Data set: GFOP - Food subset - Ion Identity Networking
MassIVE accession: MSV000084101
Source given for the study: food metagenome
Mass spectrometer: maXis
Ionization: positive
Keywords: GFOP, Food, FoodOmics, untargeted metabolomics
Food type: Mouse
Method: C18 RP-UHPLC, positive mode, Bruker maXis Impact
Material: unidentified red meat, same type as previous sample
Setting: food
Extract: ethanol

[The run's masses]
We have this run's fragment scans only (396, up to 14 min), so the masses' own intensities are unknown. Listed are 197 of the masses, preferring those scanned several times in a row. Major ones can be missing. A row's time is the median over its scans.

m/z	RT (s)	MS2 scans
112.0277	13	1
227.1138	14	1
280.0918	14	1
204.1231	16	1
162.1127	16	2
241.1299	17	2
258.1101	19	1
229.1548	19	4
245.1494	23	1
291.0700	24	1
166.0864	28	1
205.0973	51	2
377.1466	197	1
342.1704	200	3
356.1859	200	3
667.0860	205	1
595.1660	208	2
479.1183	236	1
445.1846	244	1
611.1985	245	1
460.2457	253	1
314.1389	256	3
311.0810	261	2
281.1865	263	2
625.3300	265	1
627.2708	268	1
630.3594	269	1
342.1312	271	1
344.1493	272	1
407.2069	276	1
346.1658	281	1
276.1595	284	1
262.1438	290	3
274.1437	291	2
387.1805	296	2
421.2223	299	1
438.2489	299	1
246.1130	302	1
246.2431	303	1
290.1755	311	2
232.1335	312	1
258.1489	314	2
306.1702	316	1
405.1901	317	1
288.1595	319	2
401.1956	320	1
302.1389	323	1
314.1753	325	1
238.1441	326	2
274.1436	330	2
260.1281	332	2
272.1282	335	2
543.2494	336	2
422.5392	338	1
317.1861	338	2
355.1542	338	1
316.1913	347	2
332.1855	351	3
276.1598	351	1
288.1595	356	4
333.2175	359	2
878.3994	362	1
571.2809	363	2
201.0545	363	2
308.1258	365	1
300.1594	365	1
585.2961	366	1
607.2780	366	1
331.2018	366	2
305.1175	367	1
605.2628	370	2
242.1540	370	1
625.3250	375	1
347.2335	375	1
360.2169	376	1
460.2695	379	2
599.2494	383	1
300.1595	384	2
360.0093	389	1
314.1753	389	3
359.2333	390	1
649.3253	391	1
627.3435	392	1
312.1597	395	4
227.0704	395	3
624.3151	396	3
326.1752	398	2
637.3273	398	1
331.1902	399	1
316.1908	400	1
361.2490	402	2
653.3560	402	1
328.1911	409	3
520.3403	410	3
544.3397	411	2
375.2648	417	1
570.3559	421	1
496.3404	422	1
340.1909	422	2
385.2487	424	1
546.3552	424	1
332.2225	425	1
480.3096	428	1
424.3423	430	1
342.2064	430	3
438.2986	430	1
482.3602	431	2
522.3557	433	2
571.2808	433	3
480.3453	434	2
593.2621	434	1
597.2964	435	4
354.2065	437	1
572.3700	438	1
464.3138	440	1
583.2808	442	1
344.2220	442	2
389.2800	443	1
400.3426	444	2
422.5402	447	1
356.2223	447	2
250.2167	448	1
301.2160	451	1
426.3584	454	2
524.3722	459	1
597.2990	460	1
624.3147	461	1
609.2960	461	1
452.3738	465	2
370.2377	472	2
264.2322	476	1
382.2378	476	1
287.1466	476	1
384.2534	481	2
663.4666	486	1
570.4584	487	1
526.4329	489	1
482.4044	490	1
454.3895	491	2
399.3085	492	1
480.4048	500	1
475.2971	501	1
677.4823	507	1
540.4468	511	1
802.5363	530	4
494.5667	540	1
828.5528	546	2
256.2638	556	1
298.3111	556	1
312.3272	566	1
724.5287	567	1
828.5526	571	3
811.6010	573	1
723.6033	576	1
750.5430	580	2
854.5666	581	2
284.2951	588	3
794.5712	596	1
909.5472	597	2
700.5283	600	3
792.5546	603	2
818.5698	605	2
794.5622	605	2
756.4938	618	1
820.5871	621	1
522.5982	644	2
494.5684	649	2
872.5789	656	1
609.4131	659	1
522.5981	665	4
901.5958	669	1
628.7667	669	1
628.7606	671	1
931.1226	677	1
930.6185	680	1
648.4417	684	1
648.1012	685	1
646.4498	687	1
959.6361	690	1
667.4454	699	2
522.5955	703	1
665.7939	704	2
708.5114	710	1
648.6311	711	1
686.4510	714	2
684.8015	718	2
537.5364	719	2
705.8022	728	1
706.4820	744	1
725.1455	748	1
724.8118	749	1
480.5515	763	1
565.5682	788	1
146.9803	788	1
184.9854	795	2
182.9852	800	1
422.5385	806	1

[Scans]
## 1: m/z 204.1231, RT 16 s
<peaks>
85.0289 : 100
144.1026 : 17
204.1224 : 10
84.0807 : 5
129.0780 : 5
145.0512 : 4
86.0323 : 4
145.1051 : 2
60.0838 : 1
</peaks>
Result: Putatively Acetylcarnitine (C9H18NO4, [M]+): CC(=O)OC(CC(=O)O)C[N+](C)(C)C. (Fatty Acyls).
Peak assignments: 85.0289 C4H5O2+ acylcarnitine marker; 144.1026 C7H14NO2+ loss of C2H4O2; 204.1224 C9H18NO4+ precursor

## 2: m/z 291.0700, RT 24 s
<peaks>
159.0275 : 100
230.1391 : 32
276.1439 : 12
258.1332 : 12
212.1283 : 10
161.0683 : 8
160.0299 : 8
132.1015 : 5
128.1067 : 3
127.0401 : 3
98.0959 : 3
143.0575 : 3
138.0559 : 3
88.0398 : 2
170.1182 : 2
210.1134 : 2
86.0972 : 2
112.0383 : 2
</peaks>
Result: [M+Na]+ of C10H12N4O5, probably Inosine, O=c1nc[nH]c2c1ncn2C1OC(CO)C(O)C1O.
Peak assignments: 159.0275 C5H4N4NaO+; 161.0683 C7H10N2NaO+
Chance of each structure for C10H12N4O5 [M+Na]+: Inosine, O=c1nc[nH]c2c1ncn2C1OC(CO)C(O)C1O (0.75); something else (0.25)

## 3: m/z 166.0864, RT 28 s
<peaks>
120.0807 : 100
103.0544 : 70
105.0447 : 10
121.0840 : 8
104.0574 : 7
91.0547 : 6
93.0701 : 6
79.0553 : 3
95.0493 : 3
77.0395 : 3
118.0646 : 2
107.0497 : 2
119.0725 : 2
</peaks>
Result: C9H11NO2, seen as [M+H]+. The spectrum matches Phenylalanine, NC(Cc1ccccc1)C(=O)O (MSI level 2). Compound class: Carboxylic acids and derivatives.
Peak assignments: 91.0547 C7H7+ benzyl/tropylium; 93.0701 C7H9+ from *Cc1ccccc1; 95.0493 C6H7O+ loss of C3H5NO; 103.0544 C8H7+ loss of CH5NO2; 118.0646 C8H8N+ loss of CH4O2; 120.0807 C8H10N+ phenylalanine immonium

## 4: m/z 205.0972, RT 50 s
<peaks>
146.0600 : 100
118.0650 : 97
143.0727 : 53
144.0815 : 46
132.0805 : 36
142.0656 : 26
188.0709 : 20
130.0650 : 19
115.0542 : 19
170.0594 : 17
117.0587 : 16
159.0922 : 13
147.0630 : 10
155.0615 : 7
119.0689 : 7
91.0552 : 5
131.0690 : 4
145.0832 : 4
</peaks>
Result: C11H12N2O2, seen as [M+H]+. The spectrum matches Tryptophan, NC(Cc1c[nH]c2ccccc12)C(=O)O (MSI level 2).
Peak assignments: 91.0552 C7H7+; 115.0542 C9H7+ loss of C2H6N2O2; 118.0650 C8H8N+ from *c1c[nH]c2ccccc12; 130.0650 C9H8N+ indolylmethyl (quinolinium); 132.0805 C9H10N+ from *Cc1c[nH]c2ccccc12; 142.0656 C10H8N+ loss of CH5NO2; 143.0727 C10H9N+•; 144.0815 C10H10N+ loss of CH3NO2; 146.0600 C9H8NO+ loss of C2H5NO; 159.0922 C10H11N2+ tryptophan immonium; 170.0594 C11H8NO+ loss of H2O + NH3; 188.0709 C11H10NO2+ loss of NH3

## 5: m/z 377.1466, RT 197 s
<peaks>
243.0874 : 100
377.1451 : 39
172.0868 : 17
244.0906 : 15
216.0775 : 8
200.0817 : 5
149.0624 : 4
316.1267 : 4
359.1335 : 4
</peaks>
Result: Level 3: C17H20N4O6 | [M+H]+ | Riboflavin or isomer | Cc1cc2nc3c(O)nc(=O)nc-3n(CC(O)C(O)C(O)CO)c2cc1C.
Peak assignments: 172.0868 C10H10N3+; 200.0817 C11H10N3O+; 216.0775 C11H10N3O2+; 377.1451 C17H21N4O6+ precursor

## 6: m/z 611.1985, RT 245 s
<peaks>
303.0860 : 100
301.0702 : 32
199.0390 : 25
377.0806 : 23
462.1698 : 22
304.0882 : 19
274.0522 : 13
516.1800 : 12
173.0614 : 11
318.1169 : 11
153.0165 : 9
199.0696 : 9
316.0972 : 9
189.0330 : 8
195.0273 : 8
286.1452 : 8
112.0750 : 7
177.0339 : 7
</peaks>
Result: Likely Hesperidin, COc1ccc(C2CC(=O)c3c(O)cc(OC4OC(COC5OC(C)C(O)C(O)C5O)C(O)C(O)C4O)cc3O2)cc1O or a close isomer (C28H34O15, [M+H]+). Class: Flavonoids.
Peak assignments: 199.0390 C12H7O3+; 301.0702 C16H13O6+; 303.0860 C16H15O6+
Chance of each structure for C28H34O15 [M+H]+: Hesperidin, COc1ccc(C2CC(=O)c3c(O)cc(OC4OC(COC5OC(C)C(O)C(O)C5O)C(O)C(O)C4O)cc3O2)cc1O (0.07); Neohesperidin, COc1ccc(C2CC(=O)c3c(O)cc(OC4OC(CO)C(O)C(O)C4OC4OC(C)C(O)C(O)C4O)cc3O2)cc1O (0.05); Clematin, COc1cc(C2CC(=O)c3c(O)cc(OC4OC(COC5OC(C)C(O)C(O)C5O)C(O)C(O)C4O)cc3O2)ccc1O (0.04); something else (0.84)

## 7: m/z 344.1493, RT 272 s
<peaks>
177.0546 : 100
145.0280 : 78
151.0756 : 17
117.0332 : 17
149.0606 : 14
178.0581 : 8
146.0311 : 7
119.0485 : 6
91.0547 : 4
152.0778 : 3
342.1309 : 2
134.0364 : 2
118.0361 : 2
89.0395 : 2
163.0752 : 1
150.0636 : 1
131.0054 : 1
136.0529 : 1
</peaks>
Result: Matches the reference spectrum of n-feruloyl-3-methoxytyramine. Formula C19H21NO5, ion [M+H]+, structure COc1cc(C=CC(O)=NCCc2ccc(O)c(OC)c2)ccc1O.
Peak assignments: 117.0332 C8H5O+; 119.0485 C8H7O+; 145.0280 C9H5O2+; 149.0606 C9H9O2+; 151.0756 C9H11O2+; 177.0546 C10H9O3+

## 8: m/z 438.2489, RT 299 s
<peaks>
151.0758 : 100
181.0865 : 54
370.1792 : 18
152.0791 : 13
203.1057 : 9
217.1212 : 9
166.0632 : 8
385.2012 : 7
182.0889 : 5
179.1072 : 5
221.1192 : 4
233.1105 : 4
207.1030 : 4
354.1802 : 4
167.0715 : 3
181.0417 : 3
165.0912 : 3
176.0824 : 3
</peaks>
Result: Tentatively COc1ccc(CC(CO)C(CO)Cc2cc(OC)c(OC)c(OC)c2)cc1OC (C23H32O7, [M+NH4]+).
Peak assignments: 151.0758 C9H11O2+; 179.1072 C11H15O2+; 181.0865 C10H13O3+; 385.2012 C23H29O5+ loss of 2 H2O + NH3
Chance of each structure for C23H32O7 [M+NH4]+: COc1ccc(CC(CO)C(CO)Cc2cc(OC)c(OC)c(OC)c2)cc1OC (0.67); something else (0.33)

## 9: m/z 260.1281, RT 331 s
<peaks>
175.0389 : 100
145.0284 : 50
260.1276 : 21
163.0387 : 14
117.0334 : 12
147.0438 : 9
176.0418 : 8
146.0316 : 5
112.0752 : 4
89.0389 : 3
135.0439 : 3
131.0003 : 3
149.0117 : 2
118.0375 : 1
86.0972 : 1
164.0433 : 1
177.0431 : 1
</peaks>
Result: Ilepcimide, C15H17NO3, [M+H]+, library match (level 2). SMILES O=C(C=Cc1ccc2c(c1)OCO2)N1CCCCC1. (Cinnamic acids and derivatives).
Peak assignments: 86.0972 C5H12N+ from *N1CCCCC1; 89.0389 C7H5+; 112.0752 C6H10NO+ from *C(=O)N1CCCCC1; 117.0334 C8H5O+; 135.0439 C8H7O2+; 145.0284 C9H5O2+; 147.0438 C9H7O2+ coumaroyl acylium; 163.0387 C9H7O3+ caffeoyl acylium; 175.0389 C10H7O3+ from *C(=O)C=Cc1ccc2c(c1)OCO2; 260.1276 C15H18NO3+ precursor

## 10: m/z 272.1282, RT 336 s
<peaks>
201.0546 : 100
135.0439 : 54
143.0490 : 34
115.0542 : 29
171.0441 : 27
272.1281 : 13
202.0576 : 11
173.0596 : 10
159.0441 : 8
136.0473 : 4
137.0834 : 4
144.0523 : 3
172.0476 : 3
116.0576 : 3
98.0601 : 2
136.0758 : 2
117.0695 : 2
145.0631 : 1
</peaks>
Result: [M+H]+ of Piperyline (C16H17NO3); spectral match. O=C(C=CC=Cc1ccc2c(c1)OCO2)N1CCCC1 No standard was run, so an isomer is possible. Class: Organoheterocyclic compounds > Benzodioxoles.
Peak assignments: 98.0601 C5H8NO+ from *C(=O)N1CCCC1; 115.0542 C9H7+; 117.0695 C9H9+; 135.0439 C8H7O2+; 136.0758 C8H10NO+; 143.0490 C10H7O+; 159.0441 C10H7O2+; 171.0441 C11H7O2+; 173.0596 C11H9O2+ from *C=CC=Cc1ccc2c(c1)OCO2; 201.0546 C12H9O3+ from *C(=O)C=CC=Cc1ccc2c(c1)OCO2; 272.1281 C16H18NO3+ precursor

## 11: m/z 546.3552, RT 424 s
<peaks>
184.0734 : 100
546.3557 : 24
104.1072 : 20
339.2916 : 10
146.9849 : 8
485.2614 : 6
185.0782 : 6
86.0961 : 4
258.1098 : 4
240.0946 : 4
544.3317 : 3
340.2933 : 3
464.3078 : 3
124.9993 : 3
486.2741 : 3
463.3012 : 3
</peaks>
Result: Probably LPC 20:3, C28H52NO7P, as [M+H]+.
Peak assignments: 86.0961 C5H12N+; 104.1072 C5H14NO+; 146.9849 C4H4O4P+; 184.0734 C5H15NO4P+; 546.3557 C28H53NO7P+ precursor

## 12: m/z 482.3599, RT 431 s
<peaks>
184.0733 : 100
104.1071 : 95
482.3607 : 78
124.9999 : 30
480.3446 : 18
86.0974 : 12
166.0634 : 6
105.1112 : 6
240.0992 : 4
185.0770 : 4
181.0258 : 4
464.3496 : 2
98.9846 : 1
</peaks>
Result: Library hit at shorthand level: LPC O-16:0 | C24H52NO6P | [M+H]+.
Peak assignments: 86.0974 C5H12N+; 98.9846 H4O4P+; 104.1071 C5H14NO+; 124.9999 C2H6O4P+; 166.0634 C5H13NO3P+; 184.0733 C5H15NO4P+; 482.3607 C24H53NO6P+ precursor

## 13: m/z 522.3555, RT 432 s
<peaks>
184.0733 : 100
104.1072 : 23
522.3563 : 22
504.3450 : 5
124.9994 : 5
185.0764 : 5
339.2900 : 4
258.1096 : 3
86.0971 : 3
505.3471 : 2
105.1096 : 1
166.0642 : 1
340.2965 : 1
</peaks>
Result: Lipid: LPC 18:1 (C26H52NO7P, [M+H]+). Double-bond position and branching are not determined.
Peak assignments: 104.1072 C5H14NO+; 124.9994 C2H6O4P+; 184.0733 C5H15NO4P+; 339.2900 C21H39O3+; 504.3450 C26H51NO6P+ loss of H2O; 522.3563 C26H53NO7P+ precursor

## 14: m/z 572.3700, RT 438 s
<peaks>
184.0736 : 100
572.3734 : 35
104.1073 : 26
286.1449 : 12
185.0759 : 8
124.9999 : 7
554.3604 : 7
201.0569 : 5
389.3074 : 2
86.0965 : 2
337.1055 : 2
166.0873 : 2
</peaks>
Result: Lipid: LPC 22:4 (C30H54NO7P, [M+H]+).
Peak assignments: 104.1073 C5H14NO+; 124.9999 C2H6O4P+; 184.0736 C5H15NO4P+; 286.1449 C17H20NO3+; 554.3604 C30H53NO6P+ loss of H2O; 572.3734 C30H55NO7P+ precursor

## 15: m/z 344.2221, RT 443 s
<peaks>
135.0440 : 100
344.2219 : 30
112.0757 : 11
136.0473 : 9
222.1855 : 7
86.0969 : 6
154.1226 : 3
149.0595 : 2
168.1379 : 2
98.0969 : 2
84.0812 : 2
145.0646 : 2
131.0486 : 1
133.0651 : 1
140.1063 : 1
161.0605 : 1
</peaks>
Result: C21H29NO3, seen as [M+H]+. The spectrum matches Piperolein B, O=C(CCCCCCC=Cc1ccc2c(c1)OCO2)N1CCCCC1 (MSI level 2). Belongs to Organoheterocyclic compounds / Benzodioxoles.
Peak assignments: 84.0812 C5H10N+ tetrahydropyridinium (piperidine type); 86.0969 C5H12N+ from *N1CCCCC1; 98.0969 C6H12N+; 112.0757 C6H10NO+ from *C(=O)N1CCCCC1; 131.0486 C9H7O+; 133.0651 C9H9O+; 135.0440 C8H7O2+; 140.1063 C8H14NO+ from *CCC(=O)N1CCCCC1; 145.0646 C10H9O+; 154.1226 C9H16NO+ from *CCCC(=O)N1CCCCC1; 222.1855 C14H24NO+ from *C=CCCCCCCC(=O)N1CCCCC1; 344.2219 C21H30NO3+ precursor

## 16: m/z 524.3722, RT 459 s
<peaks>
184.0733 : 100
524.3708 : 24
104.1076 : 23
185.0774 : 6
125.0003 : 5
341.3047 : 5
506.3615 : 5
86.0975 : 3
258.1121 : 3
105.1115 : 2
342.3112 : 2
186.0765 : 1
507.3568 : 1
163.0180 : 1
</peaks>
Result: [M+H]+ of LPC 18:0, C26H54NO7P (rule-based lipid annotation).
Peak assignments: 104.1076 C5H14NO+; 125.0003 C2H6O4P+; 184.0733 C5H15NO4P+; 341.3047 C21H41O3+; 506.3615 C26H53NO6P+ loss of H2O; 524.3708 C26H55NO7P+ precursor

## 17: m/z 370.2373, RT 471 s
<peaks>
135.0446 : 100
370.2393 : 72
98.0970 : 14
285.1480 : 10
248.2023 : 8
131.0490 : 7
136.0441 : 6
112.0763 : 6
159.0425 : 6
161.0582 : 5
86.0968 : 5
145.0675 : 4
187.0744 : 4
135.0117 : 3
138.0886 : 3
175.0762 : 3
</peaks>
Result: Tentatively O=C(C=CCCCCCCC=Cc1ccc2c(c1)OCO2)N1CCCCC1 (C23H31NO3, [M+H]+). Class: Benzodioxoles.
Peak assignments: 86.0968 C5H12N+; 98.0970 C6H12N+; 112.0763 C6H10NO+; 131.0490 C9H7O+; 135.0446 C8H7O2+; 285.1480 C18H21O3+ loss of C5H11N; 370.2393 C23H32NO3+ precursor
Chance of each structure for C23H31NO3 [M+H]+: O=C(C=CCCCCCCC=Cc1ccc2c(c1)OCO2)N1CCCCC1 (0.59); something else (0.41)

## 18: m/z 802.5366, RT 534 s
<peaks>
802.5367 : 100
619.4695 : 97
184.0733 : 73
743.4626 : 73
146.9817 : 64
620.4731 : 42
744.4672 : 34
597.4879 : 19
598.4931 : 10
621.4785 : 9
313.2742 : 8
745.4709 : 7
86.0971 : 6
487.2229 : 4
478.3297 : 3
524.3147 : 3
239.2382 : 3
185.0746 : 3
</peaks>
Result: Lipid PC 36:5 (C44H78NO8P, [M+Na]+); chains and positions are not fixed.
Peak assignments: 86.0971 C5H12N+; 146.9817 C2H5NaO4P+; 313.2742 C19H37O3+; 487.2229 C25H37NaO6P+; 598.4931 C33H70NNaO4P+; 743.4626 C41H69NaO8P+ loss of C3H9N; 802.5367 C44H78NNaO8P+ precursor

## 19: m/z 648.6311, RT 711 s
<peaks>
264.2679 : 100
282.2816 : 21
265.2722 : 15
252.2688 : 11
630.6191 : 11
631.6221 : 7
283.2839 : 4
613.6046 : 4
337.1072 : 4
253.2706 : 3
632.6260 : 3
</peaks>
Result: Tentatively the lipid Cer 42:2;O2 (C42H81NO3, [M+H]+).
Peak assignments: 252.2688 C17H34N+; 264.2679 C18H34N+; 630.6191 C42H80NO2+ loss of H2O

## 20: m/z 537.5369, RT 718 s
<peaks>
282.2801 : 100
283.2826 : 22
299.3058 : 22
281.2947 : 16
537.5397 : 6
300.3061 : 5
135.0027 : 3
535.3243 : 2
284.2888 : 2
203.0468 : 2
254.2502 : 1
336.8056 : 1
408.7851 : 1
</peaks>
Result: Tentatively N-[2-(hexadecanoylamino)ethyl]hexadecanamide, CCCCCCCCCCCCCCCC(=O)NCCNC(=O)CCCCCCCCCCCCCCC or a related isomer (C34H68N2O2, [M+H]+). Class: Fatty Acyls.
Peak assignments: 281.2947 C18H37N2+; 282.2801 C18H36NO+; 299.3058 C18H39N2O+; 537.5397 C34H69N2O2+ precursor

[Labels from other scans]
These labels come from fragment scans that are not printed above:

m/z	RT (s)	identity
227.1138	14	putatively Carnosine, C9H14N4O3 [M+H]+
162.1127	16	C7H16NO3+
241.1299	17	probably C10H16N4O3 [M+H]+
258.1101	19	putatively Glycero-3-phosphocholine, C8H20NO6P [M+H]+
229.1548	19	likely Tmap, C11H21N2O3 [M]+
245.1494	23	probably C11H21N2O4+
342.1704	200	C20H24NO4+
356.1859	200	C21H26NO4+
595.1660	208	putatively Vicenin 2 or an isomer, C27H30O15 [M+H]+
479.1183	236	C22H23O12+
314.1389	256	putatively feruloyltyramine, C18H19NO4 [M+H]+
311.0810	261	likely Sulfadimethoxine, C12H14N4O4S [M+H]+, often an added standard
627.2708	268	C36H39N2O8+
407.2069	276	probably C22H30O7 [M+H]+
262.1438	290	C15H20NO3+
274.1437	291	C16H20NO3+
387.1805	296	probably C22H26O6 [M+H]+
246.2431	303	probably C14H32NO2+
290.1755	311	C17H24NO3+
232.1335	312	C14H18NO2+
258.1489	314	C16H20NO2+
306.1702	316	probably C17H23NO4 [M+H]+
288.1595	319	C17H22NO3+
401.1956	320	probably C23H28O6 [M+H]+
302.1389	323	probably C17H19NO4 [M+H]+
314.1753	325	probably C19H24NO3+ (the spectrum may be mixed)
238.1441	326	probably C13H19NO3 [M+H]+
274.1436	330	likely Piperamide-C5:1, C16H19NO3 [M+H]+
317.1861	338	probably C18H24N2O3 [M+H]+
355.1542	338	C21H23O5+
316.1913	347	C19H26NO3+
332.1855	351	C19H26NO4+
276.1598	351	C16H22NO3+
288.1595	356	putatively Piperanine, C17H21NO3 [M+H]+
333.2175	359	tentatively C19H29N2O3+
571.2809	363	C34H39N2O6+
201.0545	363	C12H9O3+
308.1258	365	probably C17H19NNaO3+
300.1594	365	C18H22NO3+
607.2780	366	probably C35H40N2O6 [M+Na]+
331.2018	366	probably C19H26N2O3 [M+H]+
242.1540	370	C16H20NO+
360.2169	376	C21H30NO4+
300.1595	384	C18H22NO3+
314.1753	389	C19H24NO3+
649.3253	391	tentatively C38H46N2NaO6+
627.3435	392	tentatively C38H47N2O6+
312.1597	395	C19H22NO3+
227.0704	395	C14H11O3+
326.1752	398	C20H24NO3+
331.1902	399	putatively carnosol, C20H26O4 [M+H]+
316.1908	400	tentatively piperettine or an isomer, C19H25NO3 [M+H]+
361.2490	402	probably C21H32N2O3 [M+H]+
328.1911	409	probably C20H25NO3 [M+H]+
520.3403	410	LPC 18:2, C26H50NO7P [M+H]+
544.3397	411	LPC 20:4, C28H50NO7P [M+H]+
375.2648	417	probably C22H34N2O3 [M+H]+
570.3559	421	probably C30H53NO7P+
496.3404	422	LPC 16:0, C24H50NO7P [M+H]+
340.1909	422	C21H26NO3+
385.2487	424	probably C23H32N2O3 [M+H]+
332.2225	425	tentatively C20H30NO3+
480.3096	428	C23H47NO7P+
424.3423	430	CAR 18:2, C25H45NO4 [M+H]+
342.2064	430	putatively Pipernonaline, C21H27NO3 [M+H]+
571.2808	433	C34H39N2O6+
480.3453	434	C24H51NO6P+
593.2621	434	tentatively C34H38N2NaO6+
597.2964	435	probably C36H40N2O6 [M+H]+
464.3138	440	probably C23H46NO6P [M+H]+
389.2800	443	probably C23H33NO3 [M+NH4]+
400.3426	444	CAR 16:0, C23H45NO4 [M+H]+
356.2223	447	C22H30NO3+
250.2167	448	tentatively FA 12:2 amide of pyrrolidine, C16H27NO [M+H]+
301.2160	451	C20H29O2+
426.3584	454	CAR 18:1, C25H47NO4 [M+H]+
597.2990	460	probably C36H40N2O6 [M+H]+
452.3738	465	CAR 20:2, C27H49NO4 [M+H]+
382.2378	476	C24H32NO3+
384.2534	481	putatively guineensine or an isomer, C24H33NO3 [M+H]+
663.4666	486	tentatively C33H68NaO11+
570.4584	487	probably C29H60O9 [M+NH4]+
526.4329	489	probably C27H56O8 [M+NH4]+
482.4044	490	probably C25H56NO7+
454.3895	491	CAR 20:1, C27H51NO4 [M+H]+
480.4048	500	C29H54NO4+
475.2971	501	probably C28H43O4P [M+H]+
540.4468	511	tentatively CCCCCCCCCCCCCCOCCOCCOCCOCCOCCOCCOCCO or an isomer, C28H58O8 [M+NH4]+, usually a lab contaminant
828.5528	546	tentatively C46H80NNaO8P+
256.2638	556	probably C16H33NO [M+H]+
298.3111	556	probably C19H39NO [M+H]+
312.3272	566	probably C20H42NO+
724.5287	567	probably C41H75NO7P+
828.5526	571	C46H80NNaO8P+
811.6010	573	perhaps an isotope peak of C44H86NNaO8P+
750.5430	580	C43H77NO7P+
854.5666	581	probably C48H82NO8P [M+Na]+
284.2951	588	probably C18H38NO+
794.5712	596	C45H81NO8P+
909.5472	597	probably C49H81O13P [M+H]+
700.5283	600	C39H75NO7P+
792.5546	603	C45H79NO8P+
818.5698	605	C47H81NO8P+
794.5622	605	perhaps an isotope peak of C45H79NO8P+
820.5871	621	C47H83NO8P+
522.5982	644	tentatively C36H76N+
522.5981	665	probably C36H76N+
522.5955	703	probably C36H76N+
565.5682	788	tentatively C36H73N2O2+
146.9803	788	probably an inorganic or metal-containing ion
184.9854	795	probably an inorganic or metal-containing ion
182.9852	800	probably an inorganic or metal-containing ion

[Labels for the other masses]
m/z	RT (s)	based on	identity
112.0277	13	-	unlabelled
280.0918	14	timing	probably [M+Na]+ of the molecule that gives 258.1101 (putatively Glycero-3-phosphocholine)
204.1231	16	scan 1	putatively Acetylcarnitine, C9H18NO4 [M]+
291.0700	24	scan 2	likely Inosine, C10H12N4O5 [M+Na]+
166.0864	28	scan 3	putatively Phenylalanine, C9H11NO2 [M+H]+
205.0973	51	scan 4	putatively Tryptophan, C11H12N2O2 [M+H]+
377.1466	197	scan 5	tentatively Riboflavin or an isomer, C17H20N4O6 [M+H]+
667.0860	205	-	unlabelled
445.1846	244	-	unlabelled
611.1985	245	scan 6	likely Hesperidin or an isomer, C28H34O15 [M+H]+
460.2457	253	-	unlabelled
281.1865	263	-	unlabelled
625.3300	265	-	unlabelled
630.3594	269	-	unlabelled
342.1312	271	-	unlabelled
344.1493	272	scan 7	putatively n-feruloyl-3-methoxytyramine, C19H21NO5 [M+H]+
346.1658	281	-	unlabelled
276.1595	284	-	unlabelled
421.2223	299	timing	probably [M+H]+ of the molecule that gives 438.2489 (C23H32O7)
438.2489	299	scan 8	tentatively COc1ccc(CC(CO)C(CO)Cc2cc(OC)c(OC)c(OC)c2)cc1OC, C23H32O7 [M+NH4]+
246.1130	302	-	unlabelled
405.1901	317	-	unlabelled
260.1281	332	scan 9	putatively Ilepcimide, C15H17NO3 [M+H]+
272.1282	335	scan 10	putatively Piperyline, C16H17NO3 [M+H]+
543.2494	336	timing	probably [2M+H]+ of the molecule that gives 272.1282 (putatively Piperyline)
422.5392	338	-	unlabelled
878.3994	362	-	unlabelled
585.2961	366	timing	probably [M+H]+ of the molecule that gives 607.2780 (C35H40N2O6)
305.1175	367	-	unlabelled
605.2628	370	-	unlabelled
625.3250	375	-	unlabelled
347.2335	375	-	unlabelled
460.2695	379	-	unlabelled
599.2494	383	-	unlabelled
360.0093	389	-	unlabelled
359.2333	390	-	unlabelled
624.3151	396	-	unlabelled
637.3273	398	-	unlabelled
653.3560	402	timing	probably [2M+Na]+ of the molecule that gives 316.1908 (tentatively piperettine or an isomer)
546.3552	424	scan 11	likely LPC 20:3, C28H52NO7P [M+H]+
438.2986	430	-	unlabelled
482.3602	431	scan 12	putatively LPC O-16:0, C24H52NO6P [M+H]+
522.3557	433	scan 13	LPC 18:1, C26H52NO7P [M+H]+
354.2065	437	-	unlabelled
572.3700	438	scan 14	LPC 22:4, C30H54NO7P [M+H]+
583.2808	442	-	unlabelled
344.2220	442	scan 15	putatively Piperolein B, C21H29NO3 [M+H]+
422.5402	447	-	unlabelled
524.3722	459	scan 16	LPC 18:0, C26H54NO7P [M+H]+
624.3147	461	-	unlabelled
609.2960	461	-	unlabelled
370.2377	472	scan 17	tentatively O=C(C=CCCCCCCC=Cc1ccc2c(c1)OCO2)N1CCCCC1, C23H31NO3 [M+H]+
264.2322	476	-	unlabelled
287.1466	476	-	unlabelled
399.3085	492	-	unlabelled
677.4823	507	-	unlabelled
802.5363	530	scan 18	PC 36:5, C44H78NO8P [M+Na]+
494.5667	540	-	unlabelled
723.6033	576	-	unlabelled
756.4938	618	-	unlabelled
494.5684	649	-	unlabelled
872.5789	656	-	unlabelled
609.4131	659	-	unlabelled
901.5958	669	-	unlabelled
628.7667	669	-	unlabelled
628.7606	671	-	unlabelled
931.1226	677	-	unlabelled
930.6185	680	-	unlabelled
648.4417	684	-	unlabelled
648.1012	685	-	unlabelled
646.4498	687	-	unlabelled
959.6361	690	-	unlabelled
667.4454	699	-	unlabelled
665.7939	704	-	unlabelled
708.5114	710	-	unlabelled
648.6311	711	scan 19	tentatively Cer 42:2;O2, C42H81NO3 [M+H]+
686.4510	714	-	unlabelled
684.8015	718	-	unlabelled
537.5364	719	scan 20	tentatively N-[2-(hexadecanoylamino)ethyl]hexadecanamide or an isomer, C34H68N2O2 [M+H]+, usually a lab contaminant
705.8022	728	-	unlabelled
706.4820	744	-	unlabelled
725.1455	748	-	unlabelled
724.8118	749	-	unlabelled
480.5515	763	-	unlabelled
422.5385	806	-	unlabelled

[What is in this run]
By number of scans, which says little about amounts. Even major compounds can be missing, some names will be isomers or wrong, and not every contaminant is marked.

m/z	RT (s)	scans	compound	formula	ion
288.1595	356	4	putatively Piperanine	C17H21NO3	[M+H]+
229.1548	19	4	likely Tmap	C11H21N2O3	[M]+
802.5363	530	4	PC 36:5	C44H78NO8P	[M+Na]+
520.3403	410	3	LPC 18:2	C26H50NO7P	[M+H]+
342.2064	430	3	putatively Pipernonaline	C21H27NO3	[M+H]+
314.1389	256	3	putatively feruloyltyramine	C18H19NO4	[M+H]+
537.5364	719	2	tentatively N-[2-(hexadecanoylamino)ethyl]hexadecanamide or an isomer, usually a lab contaminant	C34H68N2O2	[M+H]+
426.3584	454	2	CAR 18:1	C25H47NO4	[M+H]+
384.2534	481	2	putatively guineensine or an isomer	C24H33NO3	[M+H]+
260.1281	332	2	putatively Ilepcimide	C15H17NO3	[M+H]+
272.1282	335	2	putatively Piperyline	C16H17NO3	[M+H]+
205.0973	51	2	putatively Tryptophan	C11H12N2O2	[M+H]+
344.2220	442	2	putatively Piperolein B	C21H29NO3	[M+H]+
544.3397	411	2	LPC 20:4	C28H50NO7P	[M+H]+
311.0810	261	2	likely Sulfadimethoxine, often an added standard	C12H14N4O4S	[M+H]+
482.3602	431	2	putatively LPC O-16:0	C24H52NO6P	[M+H]+
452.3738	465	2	CAR 20:2	C27H49NO4	[M+H]+
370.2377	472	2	tentatively O=C(C=CCCCCCCC=Cc1ccc2c(c1)OCO2)N1CCCCC1	C23H31NO3	[M+H]+
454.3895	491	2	CAR 20:1	C27H51NO4	[M+H]+
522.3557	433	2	LPC 18:1	C26H52NO7P	[M+H]+
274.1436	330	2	likely Piperamide-C5:1	C16H19NO3	[M+H]+
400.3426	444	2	CAR 16:0	C23H45NO4	[M+H]+
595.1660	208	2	putatively Vicenin 2 or an isomer	C27H30O15	[M+H]+
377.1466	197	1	tentatively Riboflavin or an isomer	C17H20N4O6	[M+H]+
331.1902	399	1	putatively carnosol	C20H26O4	[M+H]+
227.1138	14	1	putatively Carnosine	C9H14N4O3	[M+H]+
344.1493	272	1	putatively n-feruloyl-3-methoxytyramine	C19H21NO5	[M+H]+
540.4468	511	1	tentatively CCCCCCCCCCCCCCOCCOCCOCCOCCOCCOCCOCCO or an isomer, usually a lab contaminant	C28H58O8	[M+NH4]+
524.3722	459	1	LPC 18:0	C26H54NO7P	[M+H]+
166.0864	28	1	putatively Phenylalanine	C9H11NO2	[M+H]+
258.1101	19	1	putatively Glycero-3-phosphocholine	C8H20NO6P	[M+H]+
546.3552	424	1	likely LPC 20:3	C28H52NO7P	[M+H]+
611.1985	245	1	likely Hesperidin or an isomer	C28H34O15	[M+H]+
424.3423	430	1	CAR 18:2	C25H45NO4	[M+H]+
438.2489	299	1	tentatively COc1ccc(CC(CO)C(CO)Cc2cc(OC)c(OC)c(OC)c2)cc1OC	C23H32O7	[M+NH4]+
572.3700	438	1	LPC 22:4	C30H54NO7P	[M+H]+
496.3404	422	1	LPC 16:0	C24H50NO7P	[M+H]+
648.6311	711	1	tentatively Cer 42:2;O2	C42H81NO3	[M+H]+
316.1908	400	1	tentatively piperettine or an isomer	C19H25NO3	[M+H]+
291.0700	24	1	likely Inosine	C10H12N4O5	[M+Na]+
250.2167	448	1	tentatively FA 12:2 amide of pyrrolidine	C16H27NO	[M+H]+
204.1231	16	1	putatively Acetylcarnitine	C9H18NO4	[M]+